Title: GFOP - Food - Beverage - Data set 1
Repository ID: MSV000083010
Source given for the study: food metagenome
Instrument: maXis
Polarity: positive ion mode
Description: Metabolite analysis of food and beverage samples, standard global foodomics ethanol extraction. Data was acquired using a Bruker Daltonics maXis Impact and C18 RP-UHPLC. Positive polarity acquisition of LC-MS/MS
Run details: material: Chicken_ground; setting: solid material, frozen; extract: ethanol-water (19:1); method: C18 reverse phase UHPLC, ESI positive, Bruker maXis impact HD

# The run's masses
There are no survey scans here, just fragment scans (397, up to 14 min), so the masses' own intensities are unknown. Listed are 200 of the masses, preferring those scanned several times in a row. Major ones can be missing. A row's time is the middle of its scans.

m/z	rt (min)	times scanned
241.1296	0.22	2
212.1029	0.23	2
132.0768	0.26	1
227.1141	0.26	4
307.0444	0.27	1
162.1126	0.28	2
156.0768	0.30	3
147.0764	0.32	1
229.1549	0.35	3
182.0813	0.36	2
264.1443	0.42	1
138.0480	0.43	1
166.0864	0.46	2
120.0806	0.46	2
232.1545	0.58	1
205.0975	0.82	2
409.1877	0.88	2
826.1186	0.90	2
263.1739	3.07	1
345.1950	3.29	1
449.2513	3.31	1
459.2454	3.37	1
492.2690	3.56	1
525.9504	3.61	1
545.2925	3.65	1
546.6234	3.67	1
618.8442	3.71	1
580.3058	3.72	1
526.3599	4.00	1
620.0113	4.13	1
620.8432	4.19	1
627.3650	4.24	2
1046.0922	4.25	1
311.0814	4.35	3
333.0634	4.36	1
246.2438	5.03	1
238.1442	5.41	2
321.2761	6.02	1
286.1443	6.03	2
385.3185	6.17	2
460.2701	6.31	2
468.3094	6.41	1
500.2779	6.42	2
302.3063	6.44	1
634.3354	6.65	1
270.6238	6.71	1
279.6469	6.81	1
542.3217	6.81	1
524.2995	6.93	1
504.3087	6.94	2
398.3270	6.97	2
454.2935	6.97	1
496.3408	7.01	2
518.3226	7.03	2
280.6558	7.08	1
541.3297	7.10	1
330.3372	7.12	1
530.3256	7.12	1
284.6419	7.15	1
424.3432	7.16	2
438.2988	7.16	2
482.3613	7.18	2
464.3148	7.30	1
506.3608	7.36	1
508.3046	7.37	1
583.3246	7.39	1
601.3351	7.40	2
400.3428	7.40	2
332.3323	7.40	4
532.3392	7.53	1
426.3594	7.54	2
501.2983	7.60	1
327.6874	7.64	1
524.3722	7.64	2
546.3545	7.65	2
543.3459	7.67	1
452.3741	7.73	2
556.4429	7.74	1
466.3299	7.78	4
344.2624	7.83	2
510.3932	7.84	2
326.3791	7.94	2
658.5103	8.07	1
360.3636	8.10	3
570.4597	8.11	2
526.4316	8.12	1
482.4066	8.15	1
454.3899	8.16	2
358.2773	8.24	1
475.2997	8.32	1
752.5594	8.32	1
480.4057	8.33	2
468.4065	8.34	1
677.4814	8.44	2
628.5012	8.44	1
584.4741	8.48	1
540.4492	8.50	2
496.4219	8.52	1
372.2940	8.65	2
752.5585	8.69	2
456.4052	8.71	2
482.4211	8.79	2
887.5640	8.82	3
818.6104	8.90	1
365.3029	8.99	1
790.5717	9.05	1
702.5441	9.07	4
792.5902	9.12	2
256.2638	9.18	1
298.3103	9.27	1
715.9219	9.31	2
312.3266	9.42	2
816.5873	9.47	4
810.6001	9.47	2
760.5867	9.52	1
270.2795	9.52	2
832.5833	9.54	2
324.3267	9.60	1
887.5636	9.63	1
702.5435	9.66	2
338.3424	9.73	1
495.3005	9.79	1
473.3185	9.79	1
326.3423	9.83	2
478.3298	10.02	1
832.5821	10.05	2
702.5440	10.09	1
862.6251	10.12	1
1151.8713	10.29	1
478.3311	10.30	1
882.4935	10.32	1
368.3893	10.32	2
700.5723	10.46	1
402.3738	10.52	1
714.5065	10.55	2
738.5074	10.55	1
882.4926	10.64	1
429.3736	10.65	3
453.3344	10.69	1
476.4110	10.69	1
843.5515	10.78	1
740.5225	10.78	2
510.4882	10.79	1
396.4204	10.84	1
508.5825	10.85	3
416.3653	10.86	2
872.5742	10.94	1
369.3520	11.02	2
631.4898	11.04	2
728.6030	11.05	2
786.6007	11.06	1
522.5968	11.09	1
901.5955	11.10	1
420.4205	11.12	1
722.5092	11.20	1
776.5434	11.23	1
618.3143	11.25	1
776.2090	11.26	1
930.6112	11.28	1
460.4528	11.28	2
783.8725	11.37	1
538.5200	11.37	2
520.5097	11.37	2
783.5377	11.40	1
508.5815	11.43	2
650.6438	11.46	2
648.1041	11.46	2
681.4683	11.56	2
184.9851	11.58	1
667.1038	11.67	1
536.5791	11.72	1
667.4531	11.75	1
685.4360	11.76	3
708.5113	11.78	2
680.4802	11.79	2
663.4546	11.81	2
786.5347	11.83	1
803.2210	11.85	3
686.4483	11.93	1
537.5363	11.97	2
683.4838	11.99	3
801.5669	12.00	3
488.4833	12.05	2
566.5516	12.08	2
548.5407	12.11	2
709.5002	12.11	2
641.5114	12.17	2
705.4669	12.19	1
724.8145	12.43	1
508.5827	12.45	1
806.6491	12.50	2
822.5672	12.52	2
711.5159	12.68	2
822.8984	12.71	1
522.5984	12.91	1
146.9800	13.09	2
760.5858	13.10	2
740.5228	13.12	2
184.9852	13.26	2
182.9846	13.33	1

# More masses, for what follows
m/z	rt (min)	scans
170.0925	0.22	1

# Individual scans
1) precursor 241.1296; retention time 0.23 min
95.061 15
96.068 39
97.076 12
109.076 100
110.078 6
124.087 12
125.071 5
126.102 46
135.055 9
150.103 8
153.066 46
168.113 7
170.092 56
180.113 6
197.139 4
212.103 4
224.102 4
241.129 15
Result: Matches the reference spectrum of Anserine. Formula C10H16N4O3, ion [M+H]+, structure Cn1cncc1CC(N=C(O)CCN)C(=O)O.
Assigned peaks:
- 95.061 C5H7N2+
- 97.076 C5H9N2+
- 109.076 C6H9N2+
- 124.087 C6H10N3+
- 125.071 C6H9N2O+
- 126.102 C6H12N3+
- 135.055 C7H7N2O+
- 150.103 C8H12N3+
- 153.066 C7H9N2O2+
- 168.113 C8H14N3O+
- 170.092 C7H12N3O2+
- 180.113 C9H14N3O+
- 197.139 C9H17N4O+
- 212.103 C9H14N3O3+
- 224.102 C10H14N3O3+
- 241.129 C10H17N4O3+ precursor

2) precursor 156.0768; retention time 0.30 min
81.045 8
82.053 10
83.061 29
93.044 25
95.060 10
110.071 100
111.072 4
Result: C6H9N3O2, seen as [M+H]+. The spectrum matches histidine, NC(Cc1cnc[nH]1)C(=O)O (MSI level 2).
Assigned peaks:
- 81.045 C4H5N2+
- 83.061 C4H7N2+
- 93.044 C5H5N2+
- 95.060 C5H7N2+
- 110.071 C5H8N3+ histidine immonium

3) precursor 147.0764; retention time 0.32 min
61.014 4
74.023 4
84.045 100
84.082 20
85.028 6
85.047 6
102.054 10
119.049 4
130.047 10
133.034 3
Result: [M+H]+ of Glutamine (C5H10N2O3); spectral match. N=C(O)CCC(N)C(=O)O.
Assigned peaks:
- 84.045 C4H6NO+
- 85.028 C4H5O2+

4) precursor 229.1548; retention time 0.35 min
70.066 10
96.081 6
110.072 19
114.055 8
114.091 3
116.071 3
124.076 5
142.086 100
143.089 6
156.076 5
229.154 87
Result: [M]+ of C11H21N2O3, probably Tmap, CC(C(=O)N1CCCC1C(=O)[O-])[N+](C)(C)C. Estimated probability 0.77.
Structure candidates for C11H20N2O3 [M]+, most likely first:
- 77% Tmap, CC(C(=O)N1CCCC1C(=O)[O-])[N+](C)(C)C
- 23% something else
Assigned peaks:
- 96.081 C6H10N+
- 114.055 C5H8NO2+
- 124.076 C7H10NO+
- 142.086 C7H12NO2+
- 229.154 C11H21N2O3+ precursor

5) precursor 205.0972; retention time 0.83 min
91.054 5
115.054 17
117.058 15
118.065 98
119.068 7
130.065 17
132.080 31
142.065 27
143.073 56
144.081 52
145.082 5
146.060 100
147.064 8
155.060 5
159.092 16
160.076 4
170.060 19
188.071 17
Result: Neutral formula C11H12N2O2 ([M+H]+); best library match Tryptophan, SMILES c12ccccc1c(CC(N)C(=O)O)c[nH]2.
Assigned peaks:
- 91.054 C7H7+
- 115.054 C9H7+
- 117.058 C8H7N+•
- 118.065 C8H8N+
- 130.065 C9H8N+ indolylmethyl (quinolinium)
- 132.080 C9H10N+
- 142.065 C10H8N+
- 143.073 C10H9N+•
- 144.081 C10H10N+
- 146.060 C9H8NO+
- 159.092 C10H11N2+ tryptophan immonium
- 170.060 C11H8NO+
- 188.071 C11H10NO2+

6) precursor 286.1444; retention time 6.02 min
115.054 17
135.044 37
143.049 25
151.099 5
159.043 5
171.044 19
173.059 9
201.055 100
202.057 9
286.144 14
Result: Level 2: Piperine | C17H19NO3 | [M+H]+ | O=C(C=CC=Cc1ccc2c(c1)OCO2)N1CCCCC1.
Assigned peaks:
- 115.054 C9H7+
- 135.044 C8H7O2+
- 143.049 C10H7O+
- 159.043 C10H7O2+
- 171.044 C11H7O2+
- 173.059 C11H9O2+
- 201.055 C12H9O3+
- 286.144 C17H20NO3+ precursor

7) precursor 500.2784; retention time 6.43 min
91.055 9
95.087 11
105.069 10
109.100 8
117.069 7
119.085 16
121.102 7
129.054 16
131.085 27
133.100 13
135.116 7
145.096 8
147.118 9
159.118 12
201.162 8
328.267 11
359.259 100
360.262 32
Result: Fragments are those of a lysophosphatidylethanolamine. Mass fits LPE 20:5, C25H42NO7P, as [M+H]+.
Assigned peaks:
- 91.055 C7H7+
- 105.069 C8H9+
- 117.069 C9H9+
- 119.085 C9H11+
- 121.102 C9H13+
- 129.054 C6H9O3+
- 131.085 C10H11+
- 135.116 C10H15+
- 147.118 C11H15+
- 359.259 C23H35O3+

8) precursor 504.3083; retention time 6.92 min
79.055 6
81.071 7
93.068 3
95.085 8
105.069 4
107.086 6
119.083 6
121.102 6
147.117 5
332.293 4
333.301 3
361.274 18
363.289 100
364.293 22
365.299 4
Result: Lipid: LPE 20:3 (C25H46NO7P, [M+H]+).
Assigned peaks:
- 79.055 C6H7+
- 81.071 C6H9+
- 95.085 C7H11+
- 107.086 C8H11+
- 121.102 C9H13+
- 147.117 C11H15+
- 332.293 C22H38NO+
- 361.274 C23H37O3+
- 363.289 C23H39O3+

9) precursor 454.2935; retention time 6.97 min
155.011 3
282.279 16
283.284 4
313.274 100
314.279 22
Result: Lipid: LPE 16:0 (C21H44NO7P, [M+H]+).
Assigned peaks:
- 282.279 C18H36NO+
- 313.274 C19H37O3+

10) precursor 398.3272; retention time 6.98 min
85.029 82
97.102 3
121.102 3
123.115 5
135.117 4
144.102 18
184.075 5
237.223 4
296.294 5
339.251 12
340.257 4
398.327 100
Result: Level 3: CAR 16:1 | C23H43NO4 | [M+H]+.
Assigned peaks:
- 85.029 C4H5O2+
- 135.117 C10H15+
- 144.102 C7H14NO2+
- 237.223 C16H29O+
- 296.294 C19H38NO+
- 398.327 C23H44NO4+ precursor

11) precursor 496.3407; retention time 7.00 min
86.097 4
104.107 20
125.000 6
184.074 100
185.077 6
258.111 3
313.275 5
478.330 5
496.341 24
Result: lysophosphatidylcholine; LPC 16:0; C24H50NO7P; [M+H]+.
Assigned peaks:
- 104.107 C5H14NO+
- 125.000 C2H6O4P+
- 184.074 C5H15NO4P+
- 313.275 C19H37O3+
- 478.330 C24H49NO6P+
- 496.341 C24H51NO7P+ precursor

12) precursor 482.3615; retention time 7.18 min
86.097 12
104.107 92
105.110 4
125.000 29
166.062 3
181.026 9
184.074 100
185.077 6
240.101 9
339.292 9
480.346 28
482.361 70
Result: C24H52NO6P, [M+H]+: LPC O-16:0 or an isomer (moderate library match).
Assigned peaks:
- 86.097 C5H12N+
- 104.107 C5H14NO+
- 125.000 C2H6O4P+
- 184.074 C5H15NO4P+
- 482.361 C24H53NO6P+ precursor

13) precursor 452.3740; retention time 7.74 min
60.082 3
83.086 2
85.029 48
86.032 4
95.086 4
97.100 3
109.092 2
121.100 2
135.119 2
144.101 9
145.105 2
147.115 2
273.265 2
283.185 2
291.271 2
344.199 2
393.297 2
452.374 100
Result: CAR 20:2, C27H49NO4, [M+H]+; acylcarnitine by its class-specific fragments. Double-bond position and branching are not determined.
Assigned peaks:
- 83.086 C6H11+
- 85.029 C4H5O2+
- 95.086 C7H11+
- 97.100 C7H13+
- 121.100 C9H13+
- 144.101 C7H14NO2+
- 452.374 C27H50NO4+ precursor

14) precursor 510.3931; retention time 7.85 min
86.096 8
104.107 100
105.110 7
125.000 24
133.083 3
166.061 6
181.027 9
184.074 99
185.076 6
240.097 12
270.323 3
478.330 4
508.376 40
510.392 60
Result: Tentative: LPC O-18:0 (C26H56NO6P, [M+H]+).
Assigned peaks:
- 104.107 C5H14NO+
- 125.000 C2H6O4P+
- 181.027 C5H10O5P+
- 184.074 C5H15NO4P+
- 510.392 C26H57NO6P+ precursor

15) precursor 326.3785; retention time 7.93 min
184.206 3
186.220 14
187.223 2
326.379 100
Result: Didecyl-dimethylammonium, CCCCCCCCCC[N+](C)(C)CCCCCCCCCC or a close isomer (C22H48N, [M]+). Estimated probability 0.96.
Assigned peaks:
- 184.206 C12H26N+
- 186.220 C12H28N+
- 326.379 C22H48N+ precursor

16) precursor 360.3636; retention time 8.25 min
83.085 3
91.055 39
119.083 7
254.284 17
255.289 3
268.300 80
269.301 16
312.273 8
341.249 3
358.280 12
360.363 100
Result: Cetalkonium, CCCCCCCCCCCCCCCC[N+](C)(C)Cc1ccccc1 or a close isomer (C25H46N, [M]+). Estimated probability 0.94.
Assigned peaks:
- 91.055 C7H7+
- 254.284 C17H36N+
- 268.300 C18H38N+
- 360.363 C25H46N+ precursor

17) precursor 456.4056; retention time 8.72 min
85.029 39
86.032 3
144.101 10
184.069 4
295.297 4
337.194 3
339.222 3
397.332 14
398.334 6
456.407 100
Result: Level 3: CAR 20:0 | C27H53NO4 | [M+H]+.
Assigned peaks:
- 85.029 C4H5O2+
- 144.101 C7H14NO2+
- 397.332 C24H45O4+
- 456.407 C27H54NO4+ precursor

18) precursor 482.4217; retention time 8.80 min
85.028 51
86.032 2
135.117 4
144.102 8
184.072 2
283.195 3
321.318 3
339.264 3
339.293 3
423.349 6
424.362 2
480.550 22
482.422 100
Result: Fragments are those of a acylcarnitine. Mass fits CAR 22:1, C29H55NO4, as [M+H]+.
Assigned peaks:
- 85.028 C4H5O2+
- 135.117 C10H15+
- 144.102 C7H14NO2+
- 423.349 C26H47O4+
- 482.422 C29H56NO4+ precursor

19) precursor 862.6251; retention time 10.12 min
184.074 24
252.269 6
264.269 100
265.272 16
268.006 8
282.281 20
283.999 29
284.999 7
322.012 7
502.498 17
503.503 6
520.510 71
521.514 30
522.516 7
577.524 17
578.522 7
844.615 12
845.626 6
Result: [M+H]+ of C46H87NO13. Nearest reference: Hex2Cer 18:1;O2/16:0; the fit is partial.
Assigned peaks:
- 252.269 C17H34N+
- 264.269 C18H34N+
- 502.498 C34H64NO+
- 520.510 C34H66NO2+
- 844.615 C46H86NO12+

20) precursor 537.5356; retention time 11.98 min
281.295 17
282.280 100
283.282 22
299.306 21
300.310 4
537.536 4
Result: Tentatively N-[2-(hexadecanoylamino)ethyl]hexadecanamide, CCCCCCCCCCCCCCCC(=O)NCCNC(=O)CCCCCCCCCCCCCCC or a related isomer (C34H68N2O2, [M+H]+). Estimated probability 0.68. Class: Fatty Acyls.
Assigned peaks:
- 281.295 C18H37N2+
- 282.280 C18H36NO+
- 299.306 C18H39N2O+
- 537.536 C34H69N2O2+ precursor

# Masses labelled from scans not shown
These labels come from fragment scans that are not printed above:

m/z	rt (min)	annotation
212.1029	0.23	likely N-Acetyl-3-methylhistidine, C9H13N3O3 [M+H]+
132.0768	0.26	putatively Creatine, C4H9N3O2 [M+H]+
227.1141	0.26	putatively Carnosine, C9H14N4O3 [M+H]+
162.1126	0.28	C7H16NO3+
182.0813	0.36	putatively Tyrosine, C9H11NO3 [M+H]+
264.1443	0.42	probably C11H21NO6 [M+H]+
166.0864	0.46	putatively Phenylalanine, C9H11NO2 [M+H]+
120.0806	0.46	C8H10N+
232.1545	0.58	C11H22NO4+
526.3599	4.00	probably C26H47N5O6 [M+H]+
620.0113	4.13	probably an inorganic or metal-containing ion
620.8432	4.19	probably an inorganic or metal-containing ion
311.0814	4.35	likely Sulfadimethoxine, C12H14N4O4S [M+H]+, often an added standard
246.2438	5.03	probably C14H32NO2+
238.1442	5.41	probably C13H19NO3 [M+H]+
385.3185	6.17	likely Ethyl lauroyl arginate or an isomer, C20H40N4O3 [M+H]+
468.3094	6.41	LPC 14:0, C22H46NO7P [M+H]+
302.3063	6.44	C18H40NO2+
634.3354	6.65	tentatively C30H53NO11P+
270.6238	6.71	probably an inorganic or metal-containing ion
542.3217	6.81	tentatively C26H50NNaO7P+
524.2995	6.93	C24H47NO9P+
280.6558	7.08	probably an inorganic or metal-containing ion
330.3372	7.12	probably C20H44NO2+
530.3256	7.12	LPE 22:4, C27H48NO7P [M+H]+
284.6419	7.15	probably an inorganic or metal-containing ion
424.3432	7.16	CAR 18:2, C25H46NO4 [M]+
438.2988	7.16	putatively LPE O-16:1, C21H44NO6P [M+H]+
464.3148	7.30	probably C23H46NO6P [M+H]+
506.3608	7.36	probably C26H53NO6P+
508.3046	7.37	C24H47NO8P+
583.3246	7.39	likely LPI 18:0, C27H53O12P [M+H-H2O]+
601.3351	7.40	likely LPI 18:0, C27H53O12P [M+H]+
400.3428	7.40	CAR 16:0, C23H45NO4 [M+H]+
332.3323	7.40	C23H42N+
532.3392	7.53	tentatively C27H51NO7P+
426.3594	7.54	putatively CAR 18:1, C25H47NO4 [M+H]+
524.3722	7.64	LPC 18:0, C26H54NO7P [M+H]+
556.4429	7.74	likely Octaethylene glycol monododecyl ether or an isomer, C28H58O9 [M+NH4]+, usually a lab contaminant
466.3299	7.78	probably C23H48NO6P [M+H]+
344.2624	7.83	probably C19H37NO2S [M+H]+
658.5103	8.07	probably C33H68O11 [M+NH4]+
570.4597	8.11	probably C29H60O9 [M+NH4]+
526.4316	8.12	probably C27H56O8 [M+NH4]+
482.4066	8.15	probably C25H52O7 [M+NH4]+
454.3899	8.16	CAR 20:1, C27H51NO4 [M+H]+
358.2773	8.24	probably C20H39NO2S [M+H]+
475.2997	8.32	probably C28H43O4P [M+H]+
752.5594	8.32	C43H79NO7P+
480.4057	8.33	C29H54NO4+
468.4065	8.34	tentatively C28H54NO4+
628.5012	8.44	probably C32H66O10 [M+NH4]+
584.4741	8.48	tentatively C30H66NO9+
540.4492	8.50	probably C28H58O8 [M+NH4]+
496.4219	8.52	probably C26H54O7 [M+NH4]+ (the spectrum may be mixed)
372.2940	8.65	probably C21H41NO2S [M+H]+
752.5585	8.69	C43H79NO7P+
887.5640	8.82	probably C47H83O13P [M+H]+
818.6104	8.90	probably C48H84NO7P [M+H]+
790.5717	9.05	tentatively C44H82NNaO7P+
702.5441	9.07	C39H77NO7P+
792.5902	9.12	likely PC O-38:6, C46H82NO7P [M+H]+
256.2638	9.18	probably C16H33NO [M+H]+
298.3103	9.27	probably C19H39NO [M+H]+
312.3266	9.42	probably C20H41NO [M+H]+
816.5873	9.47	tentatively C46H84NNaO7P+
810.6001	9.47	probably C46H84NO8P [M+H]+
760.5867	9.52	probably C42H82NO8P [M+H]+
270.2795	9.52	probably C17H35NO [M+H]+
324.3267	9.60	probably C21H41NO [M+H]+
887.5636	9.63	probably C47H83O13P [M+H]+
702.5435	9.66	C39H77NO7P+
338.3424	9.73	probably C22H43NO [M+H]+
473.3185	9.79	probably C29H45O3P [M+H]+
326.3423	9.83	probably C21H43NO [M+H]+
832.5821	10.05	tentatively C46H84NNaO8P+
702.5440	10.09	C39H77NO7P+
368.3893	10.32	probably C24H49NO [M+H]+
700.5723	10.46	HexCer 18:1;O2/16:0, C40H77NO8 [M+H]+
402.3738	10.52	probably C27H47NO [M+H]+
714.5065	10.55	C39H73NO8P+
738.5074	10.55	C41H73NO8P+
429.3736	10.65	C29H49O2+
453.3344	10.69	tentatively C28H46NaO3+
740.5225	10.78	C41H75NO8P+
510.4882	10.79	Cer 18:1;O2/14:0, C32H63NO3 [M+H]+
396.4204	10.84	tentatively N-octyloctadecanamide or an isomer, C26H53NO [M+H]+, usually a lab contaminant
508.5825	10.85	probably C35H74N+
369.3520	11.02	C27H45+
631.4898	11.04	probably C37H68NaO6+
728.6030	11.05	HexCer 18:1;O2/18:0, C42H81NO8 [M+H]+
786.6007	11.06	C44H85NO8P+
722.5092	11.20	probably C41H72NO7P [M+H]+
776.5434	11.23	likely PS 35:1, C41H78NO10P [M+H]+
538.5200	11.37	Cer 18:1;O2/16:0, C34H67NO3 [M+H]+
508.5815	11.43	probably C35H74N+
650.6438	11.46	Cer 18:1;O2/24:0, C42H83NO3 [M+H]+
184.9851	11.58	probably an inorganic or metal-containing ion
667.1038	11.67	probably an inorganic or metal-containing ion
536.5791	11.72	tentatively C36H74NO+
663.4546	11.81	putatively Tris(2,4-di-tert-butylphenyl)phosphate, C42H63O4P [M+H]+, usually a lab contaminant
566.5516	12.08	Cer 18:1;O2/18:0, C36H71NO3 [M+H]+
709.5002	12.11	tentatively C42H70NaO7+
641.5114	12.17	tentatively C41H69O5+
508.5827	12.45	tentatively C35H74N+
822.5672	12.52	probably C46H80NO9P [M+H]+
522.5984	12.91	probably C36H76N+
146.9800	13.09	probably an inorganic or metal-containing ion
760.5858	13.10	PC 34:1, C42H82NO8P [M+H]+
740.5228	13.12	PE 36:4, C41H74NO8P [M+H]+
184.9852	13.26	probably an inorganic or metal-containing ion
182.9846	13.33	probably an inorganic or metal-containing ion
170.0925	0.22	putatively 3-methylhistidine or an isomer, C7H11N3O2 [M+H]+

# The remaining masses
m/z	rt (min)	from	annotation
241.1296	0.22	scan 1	putatively Anserine, C10H16N4O3 [M+H]+
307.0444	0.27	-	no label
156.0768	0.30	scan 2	putatively histidine, C6H9N3O2 [M+H]+
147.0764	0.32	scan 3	putatively Glutamine, C5H10N2O3 [M+H]+
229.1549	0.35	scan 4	likely Tmap, C11H21N2O3 [M]+
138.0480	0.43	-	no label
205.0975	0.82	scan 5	putatively Tryptophan, C11H12N2O2 [M+H]+
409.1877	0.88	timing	probably [2M+H]+ of the molecule that gives 205.0975 (putatively Tryptophan)
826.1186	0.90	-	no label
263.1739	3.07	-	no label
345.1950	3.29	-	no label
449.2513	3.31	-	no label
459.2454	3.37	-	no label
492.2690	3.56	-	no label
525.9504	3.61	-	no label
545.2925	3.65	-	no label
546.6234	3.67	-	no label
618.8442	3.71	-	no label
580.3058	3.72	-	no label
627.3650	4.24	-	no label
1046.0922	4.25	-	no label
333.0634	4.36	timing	probably [M+Na]+ of the molecule that gives 311.0814 (likely Sulfadimethoxine), often an added standard
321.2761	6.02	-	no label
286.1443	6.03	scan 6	putatively Piperine, C17H19NO3 [M+H]+
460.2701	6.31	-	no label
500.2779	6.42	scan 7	LPE 20:5, C25H42NO7P [M+H]+
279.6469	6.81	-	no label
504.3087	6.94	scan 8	LPE 20:3, C25H46NO7P [M+H]+
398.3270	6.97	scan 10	CAR 16:1, C23H43NO4 [M+H]+
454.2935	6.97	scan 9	LPE 16:0, C21H44NO7P [M+H]+
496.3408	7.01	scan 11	LPC 16:0, C24H50NO7P [M+H]+
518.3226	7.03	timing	probably [M+Na]+ of the molecule that gives 496.3408 (LPC 16:0)
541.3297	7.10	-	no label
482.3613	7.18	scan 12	tentatively LPC O-16:0 or an isomer, C24H52NO6P [M+H]+
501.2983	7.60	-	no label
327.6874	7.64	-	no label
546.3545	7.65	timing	probably [M+Na]+ of the molecule that gives 524.3722 (LPC 18:0)
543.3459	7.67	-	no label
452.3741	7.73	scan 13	CAR 20:2, C27H49NO4 [M+H]+
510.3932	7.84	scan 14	tentatively LPC O-18:0 or an isomer, C26H56NO6P [M+H]+
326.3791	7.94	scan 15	Didecyl-dimethylammonium or an isomer, C22H48N [M]+, usually a lab contaminant
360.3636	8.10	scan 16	Cetalkonium or an isomer, C25H46N [M]+, usually a lab contaminant
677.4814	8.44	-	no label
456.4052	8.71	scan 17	CAR 20:0, C27H53NO4 [M+H]+
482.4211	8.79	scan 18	CAR 22:1, C29H55NO4 [M+H]+
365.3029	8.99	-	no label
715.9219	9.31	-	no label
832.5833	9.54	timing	probably [M+Na]+ of the molecule that gives 810.6001 (C46H84NO8P)
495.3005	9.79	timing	probably [M+Na]+ of the molecule that gives 473.3185 (C29H45O3P)
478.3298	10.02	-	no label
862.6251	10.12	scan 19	tentatively Hex2Cer 18:1;O2/16:0 or an isomer, C46H87NO13 [M+H]+
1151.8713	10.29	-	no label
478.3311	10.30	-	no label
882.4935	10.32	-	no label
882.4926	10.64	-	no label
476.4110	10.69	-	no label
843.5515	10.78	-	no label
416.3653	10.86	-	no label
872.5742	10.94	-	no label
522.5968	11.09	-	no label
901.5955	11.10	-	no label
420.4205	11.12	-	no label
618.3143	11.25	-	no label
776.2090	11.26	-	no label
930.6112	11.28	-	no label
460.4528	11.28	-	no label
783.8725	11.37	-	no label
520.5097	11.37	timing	probably [M+H-H2O]+ of the molecule that gives 538.5200 (Cer 18:1;O2/16:0)
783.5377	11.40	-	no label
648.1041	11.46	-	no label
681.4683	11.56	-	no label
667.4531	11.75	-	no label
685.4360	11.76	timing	probably [M+Na]+ of the molecule that gives 663.4546 (putatively Tris(2,4-di-tert-butylphenyl)phosphate), usually a lab contaminant
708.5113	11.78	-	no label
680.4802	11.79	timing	probably [M+NH4]+ of the molecule that gives 663.4546 (putatively Tris(2,4-di-tert-butylphenyl)phosphate), usually a lab contaminant
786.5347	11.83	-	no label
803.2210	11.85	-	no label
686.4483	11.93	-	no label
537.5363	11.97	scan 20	tentatively N-[2-(hexadecanoylamino)ethyl]hexadecanamide or an isomer, C34H68N2O2 [M+H]+, usually a lab contaminant
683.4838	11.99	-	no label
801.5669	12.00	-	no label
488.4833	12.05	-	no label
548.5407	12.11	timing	probably [M+H-H2O]+ of the molecule that gives 566.5516 (Cer 18:1;O2/18:0)
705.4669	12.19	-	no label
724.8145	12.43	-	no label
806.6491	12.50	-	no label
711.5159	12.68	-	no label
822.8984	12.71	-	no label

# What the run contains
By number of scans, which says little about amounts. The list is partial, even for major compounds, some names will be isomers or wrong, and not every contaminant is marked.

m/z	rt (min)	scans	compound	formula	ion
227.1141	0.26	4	putatively Carnosine	C9H14N4O3	[M+H]+
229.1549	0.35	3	likely Tmap	C11H21N2O3	[M]+
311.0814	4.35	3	likely Sulfadimethoxine, often an added standard	C12H14N4O4S	[M+H]+
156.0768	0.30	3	putatively histidine	C6H9N3O2	[M+H]+
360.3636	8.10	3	Cetalkonium or an isomer, usually a lab contaminant	C25H46N	[M]+
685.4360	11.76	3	putatively Tris(2,4-di-tert-butylphenyl)phosphate, usually a lab contaminant	C42H63O4P	probably [M+Na]+
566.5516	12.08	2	Cer 18:1;O2/18:0	C36H71NO3	[M+H]+
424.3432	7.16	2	CAR 18:2	C25H46NO4	[M]+
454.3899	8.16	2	CAR 20:1	C27H51NO4	[M+H]+
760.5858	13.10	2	PC 34:1	C42H82NO8P	[M+H]+
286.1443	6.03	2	putatively Piperine	C17H19NO3	[M+H]+
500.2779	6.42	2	LPE 20:5	C25H42NO7P	[M+H]+
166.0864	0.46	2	putatively Phenylalanine	C9H11NO2	[M+H]+
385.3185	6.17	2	likely Ethyl lauroyl arginate or an isomer	C20H40N4O3	[M+H]+
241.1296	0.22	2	putatively Anserine	C10H16N4O3	[M+H]+
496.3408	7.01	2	LPC 16:0	C24H50NO7P	[M+H]+
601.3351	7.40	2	likely LPI 18:0	C27H53O12P	[M+H]+
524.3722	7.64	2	LPC 18:0	C26H54NO7P	[M+H]+
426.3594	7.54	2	putatively CAR 18:1	C25H47NO4	[M+H]+
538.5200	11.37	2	Cer 18:1;O2/16:0	C34H67NO3	[M+H]+
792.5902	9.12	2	likely PC O-38:6	C46H82NO7P	[M+H]+
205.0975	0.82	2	putatively Tryptophan	C11H12N2O2	[M+H]+
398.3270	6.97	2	CAR 16:1	C23H43NO4	[M+H]+
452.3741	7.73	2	CAR 20:2	C27H49NO4	[M+H]+
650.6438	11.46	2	Cer 18:1;O2/24:0	C42H83NO3	[M+H]+
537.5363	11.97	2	tentatively N-[2-(hexadecanoylamino)ethyl]hexadecanamide or an isomer, usually a lab contaminant	C34H68N2O2	[M+H]+
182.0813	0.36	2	putatively Tyrosine	C9H11NO3	[M+H]+
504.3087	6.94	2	LPE 20:3	C25H46NO7P	[M+H]+
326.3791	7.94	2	Didecyl-dimethylammonium or an isomer, usually a lab contaminant	C22H48N	[M]+
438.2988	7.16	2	putatively LPE O-16:1	C21H44NO6P	[M+H]+
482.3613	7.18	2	tentatively LPC O-16:0 or an isomer	C24H52NO6P	[M+H]+
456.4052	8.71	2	CAR 20:0	C27H53NO4	[M+H]+
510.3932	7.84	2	tentatively LPC O-18:0 or an isomer	C26H56NO6P	[M+H]+
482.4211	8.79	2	CAR 22:1	C29H55NO4	[M+H]+
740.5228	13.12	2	PE 36:4	C41H74NO8P	[M+H]+
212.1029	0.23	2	likely N-Acetyl-3-methylhistidine	C9H13N3O3	[M+H]+
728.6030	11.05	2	HexCer 18:1;O2/18:0	C42H81NO8	[M+H]+
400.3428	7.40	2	CAR 16:0	C23H45NO4	[M+H]+
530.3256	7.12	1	LPE 22:4	C27H48NO7P	[M+H]+
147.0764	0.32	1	putatively Glutamine	C5H10N2O3	[M+H]+
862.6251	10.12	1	tentatively Hex2Cer 18:1;O2/16:0 or an isomer	C46H87NO13	[M+H]+
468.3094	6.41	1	LPC 14:0	C22H46NO7P	[M+H]+
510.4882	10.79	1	Cer 18:1;O2/14:0	C32H63NO3	[M+H]+
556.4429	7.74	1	likely Octaethylene glycol monododecyl ether or an isomer, usually a lab contaminant	C28H58O9	[M+NH4]+
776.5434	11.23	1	likely PS 35:1	C41H78NO10P	[M+H]+
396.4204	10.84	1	tentatively N-octyloctadecanamide or an isomer, usually a lab contaminant	C26H53NO	[M+H]+
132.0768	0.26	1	putatively Creatine	C4H9N3O2	[M+H]+
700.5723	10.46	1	HexCer 18:1;O2/16:0	C40H77NO8	[M+H]+
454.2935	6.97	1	LPE 16:0	C21H44NO7P	[M+H]+
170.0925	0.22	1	putatively 3-methylhistidine or an isomer	C7H11N3O2	[M+H]+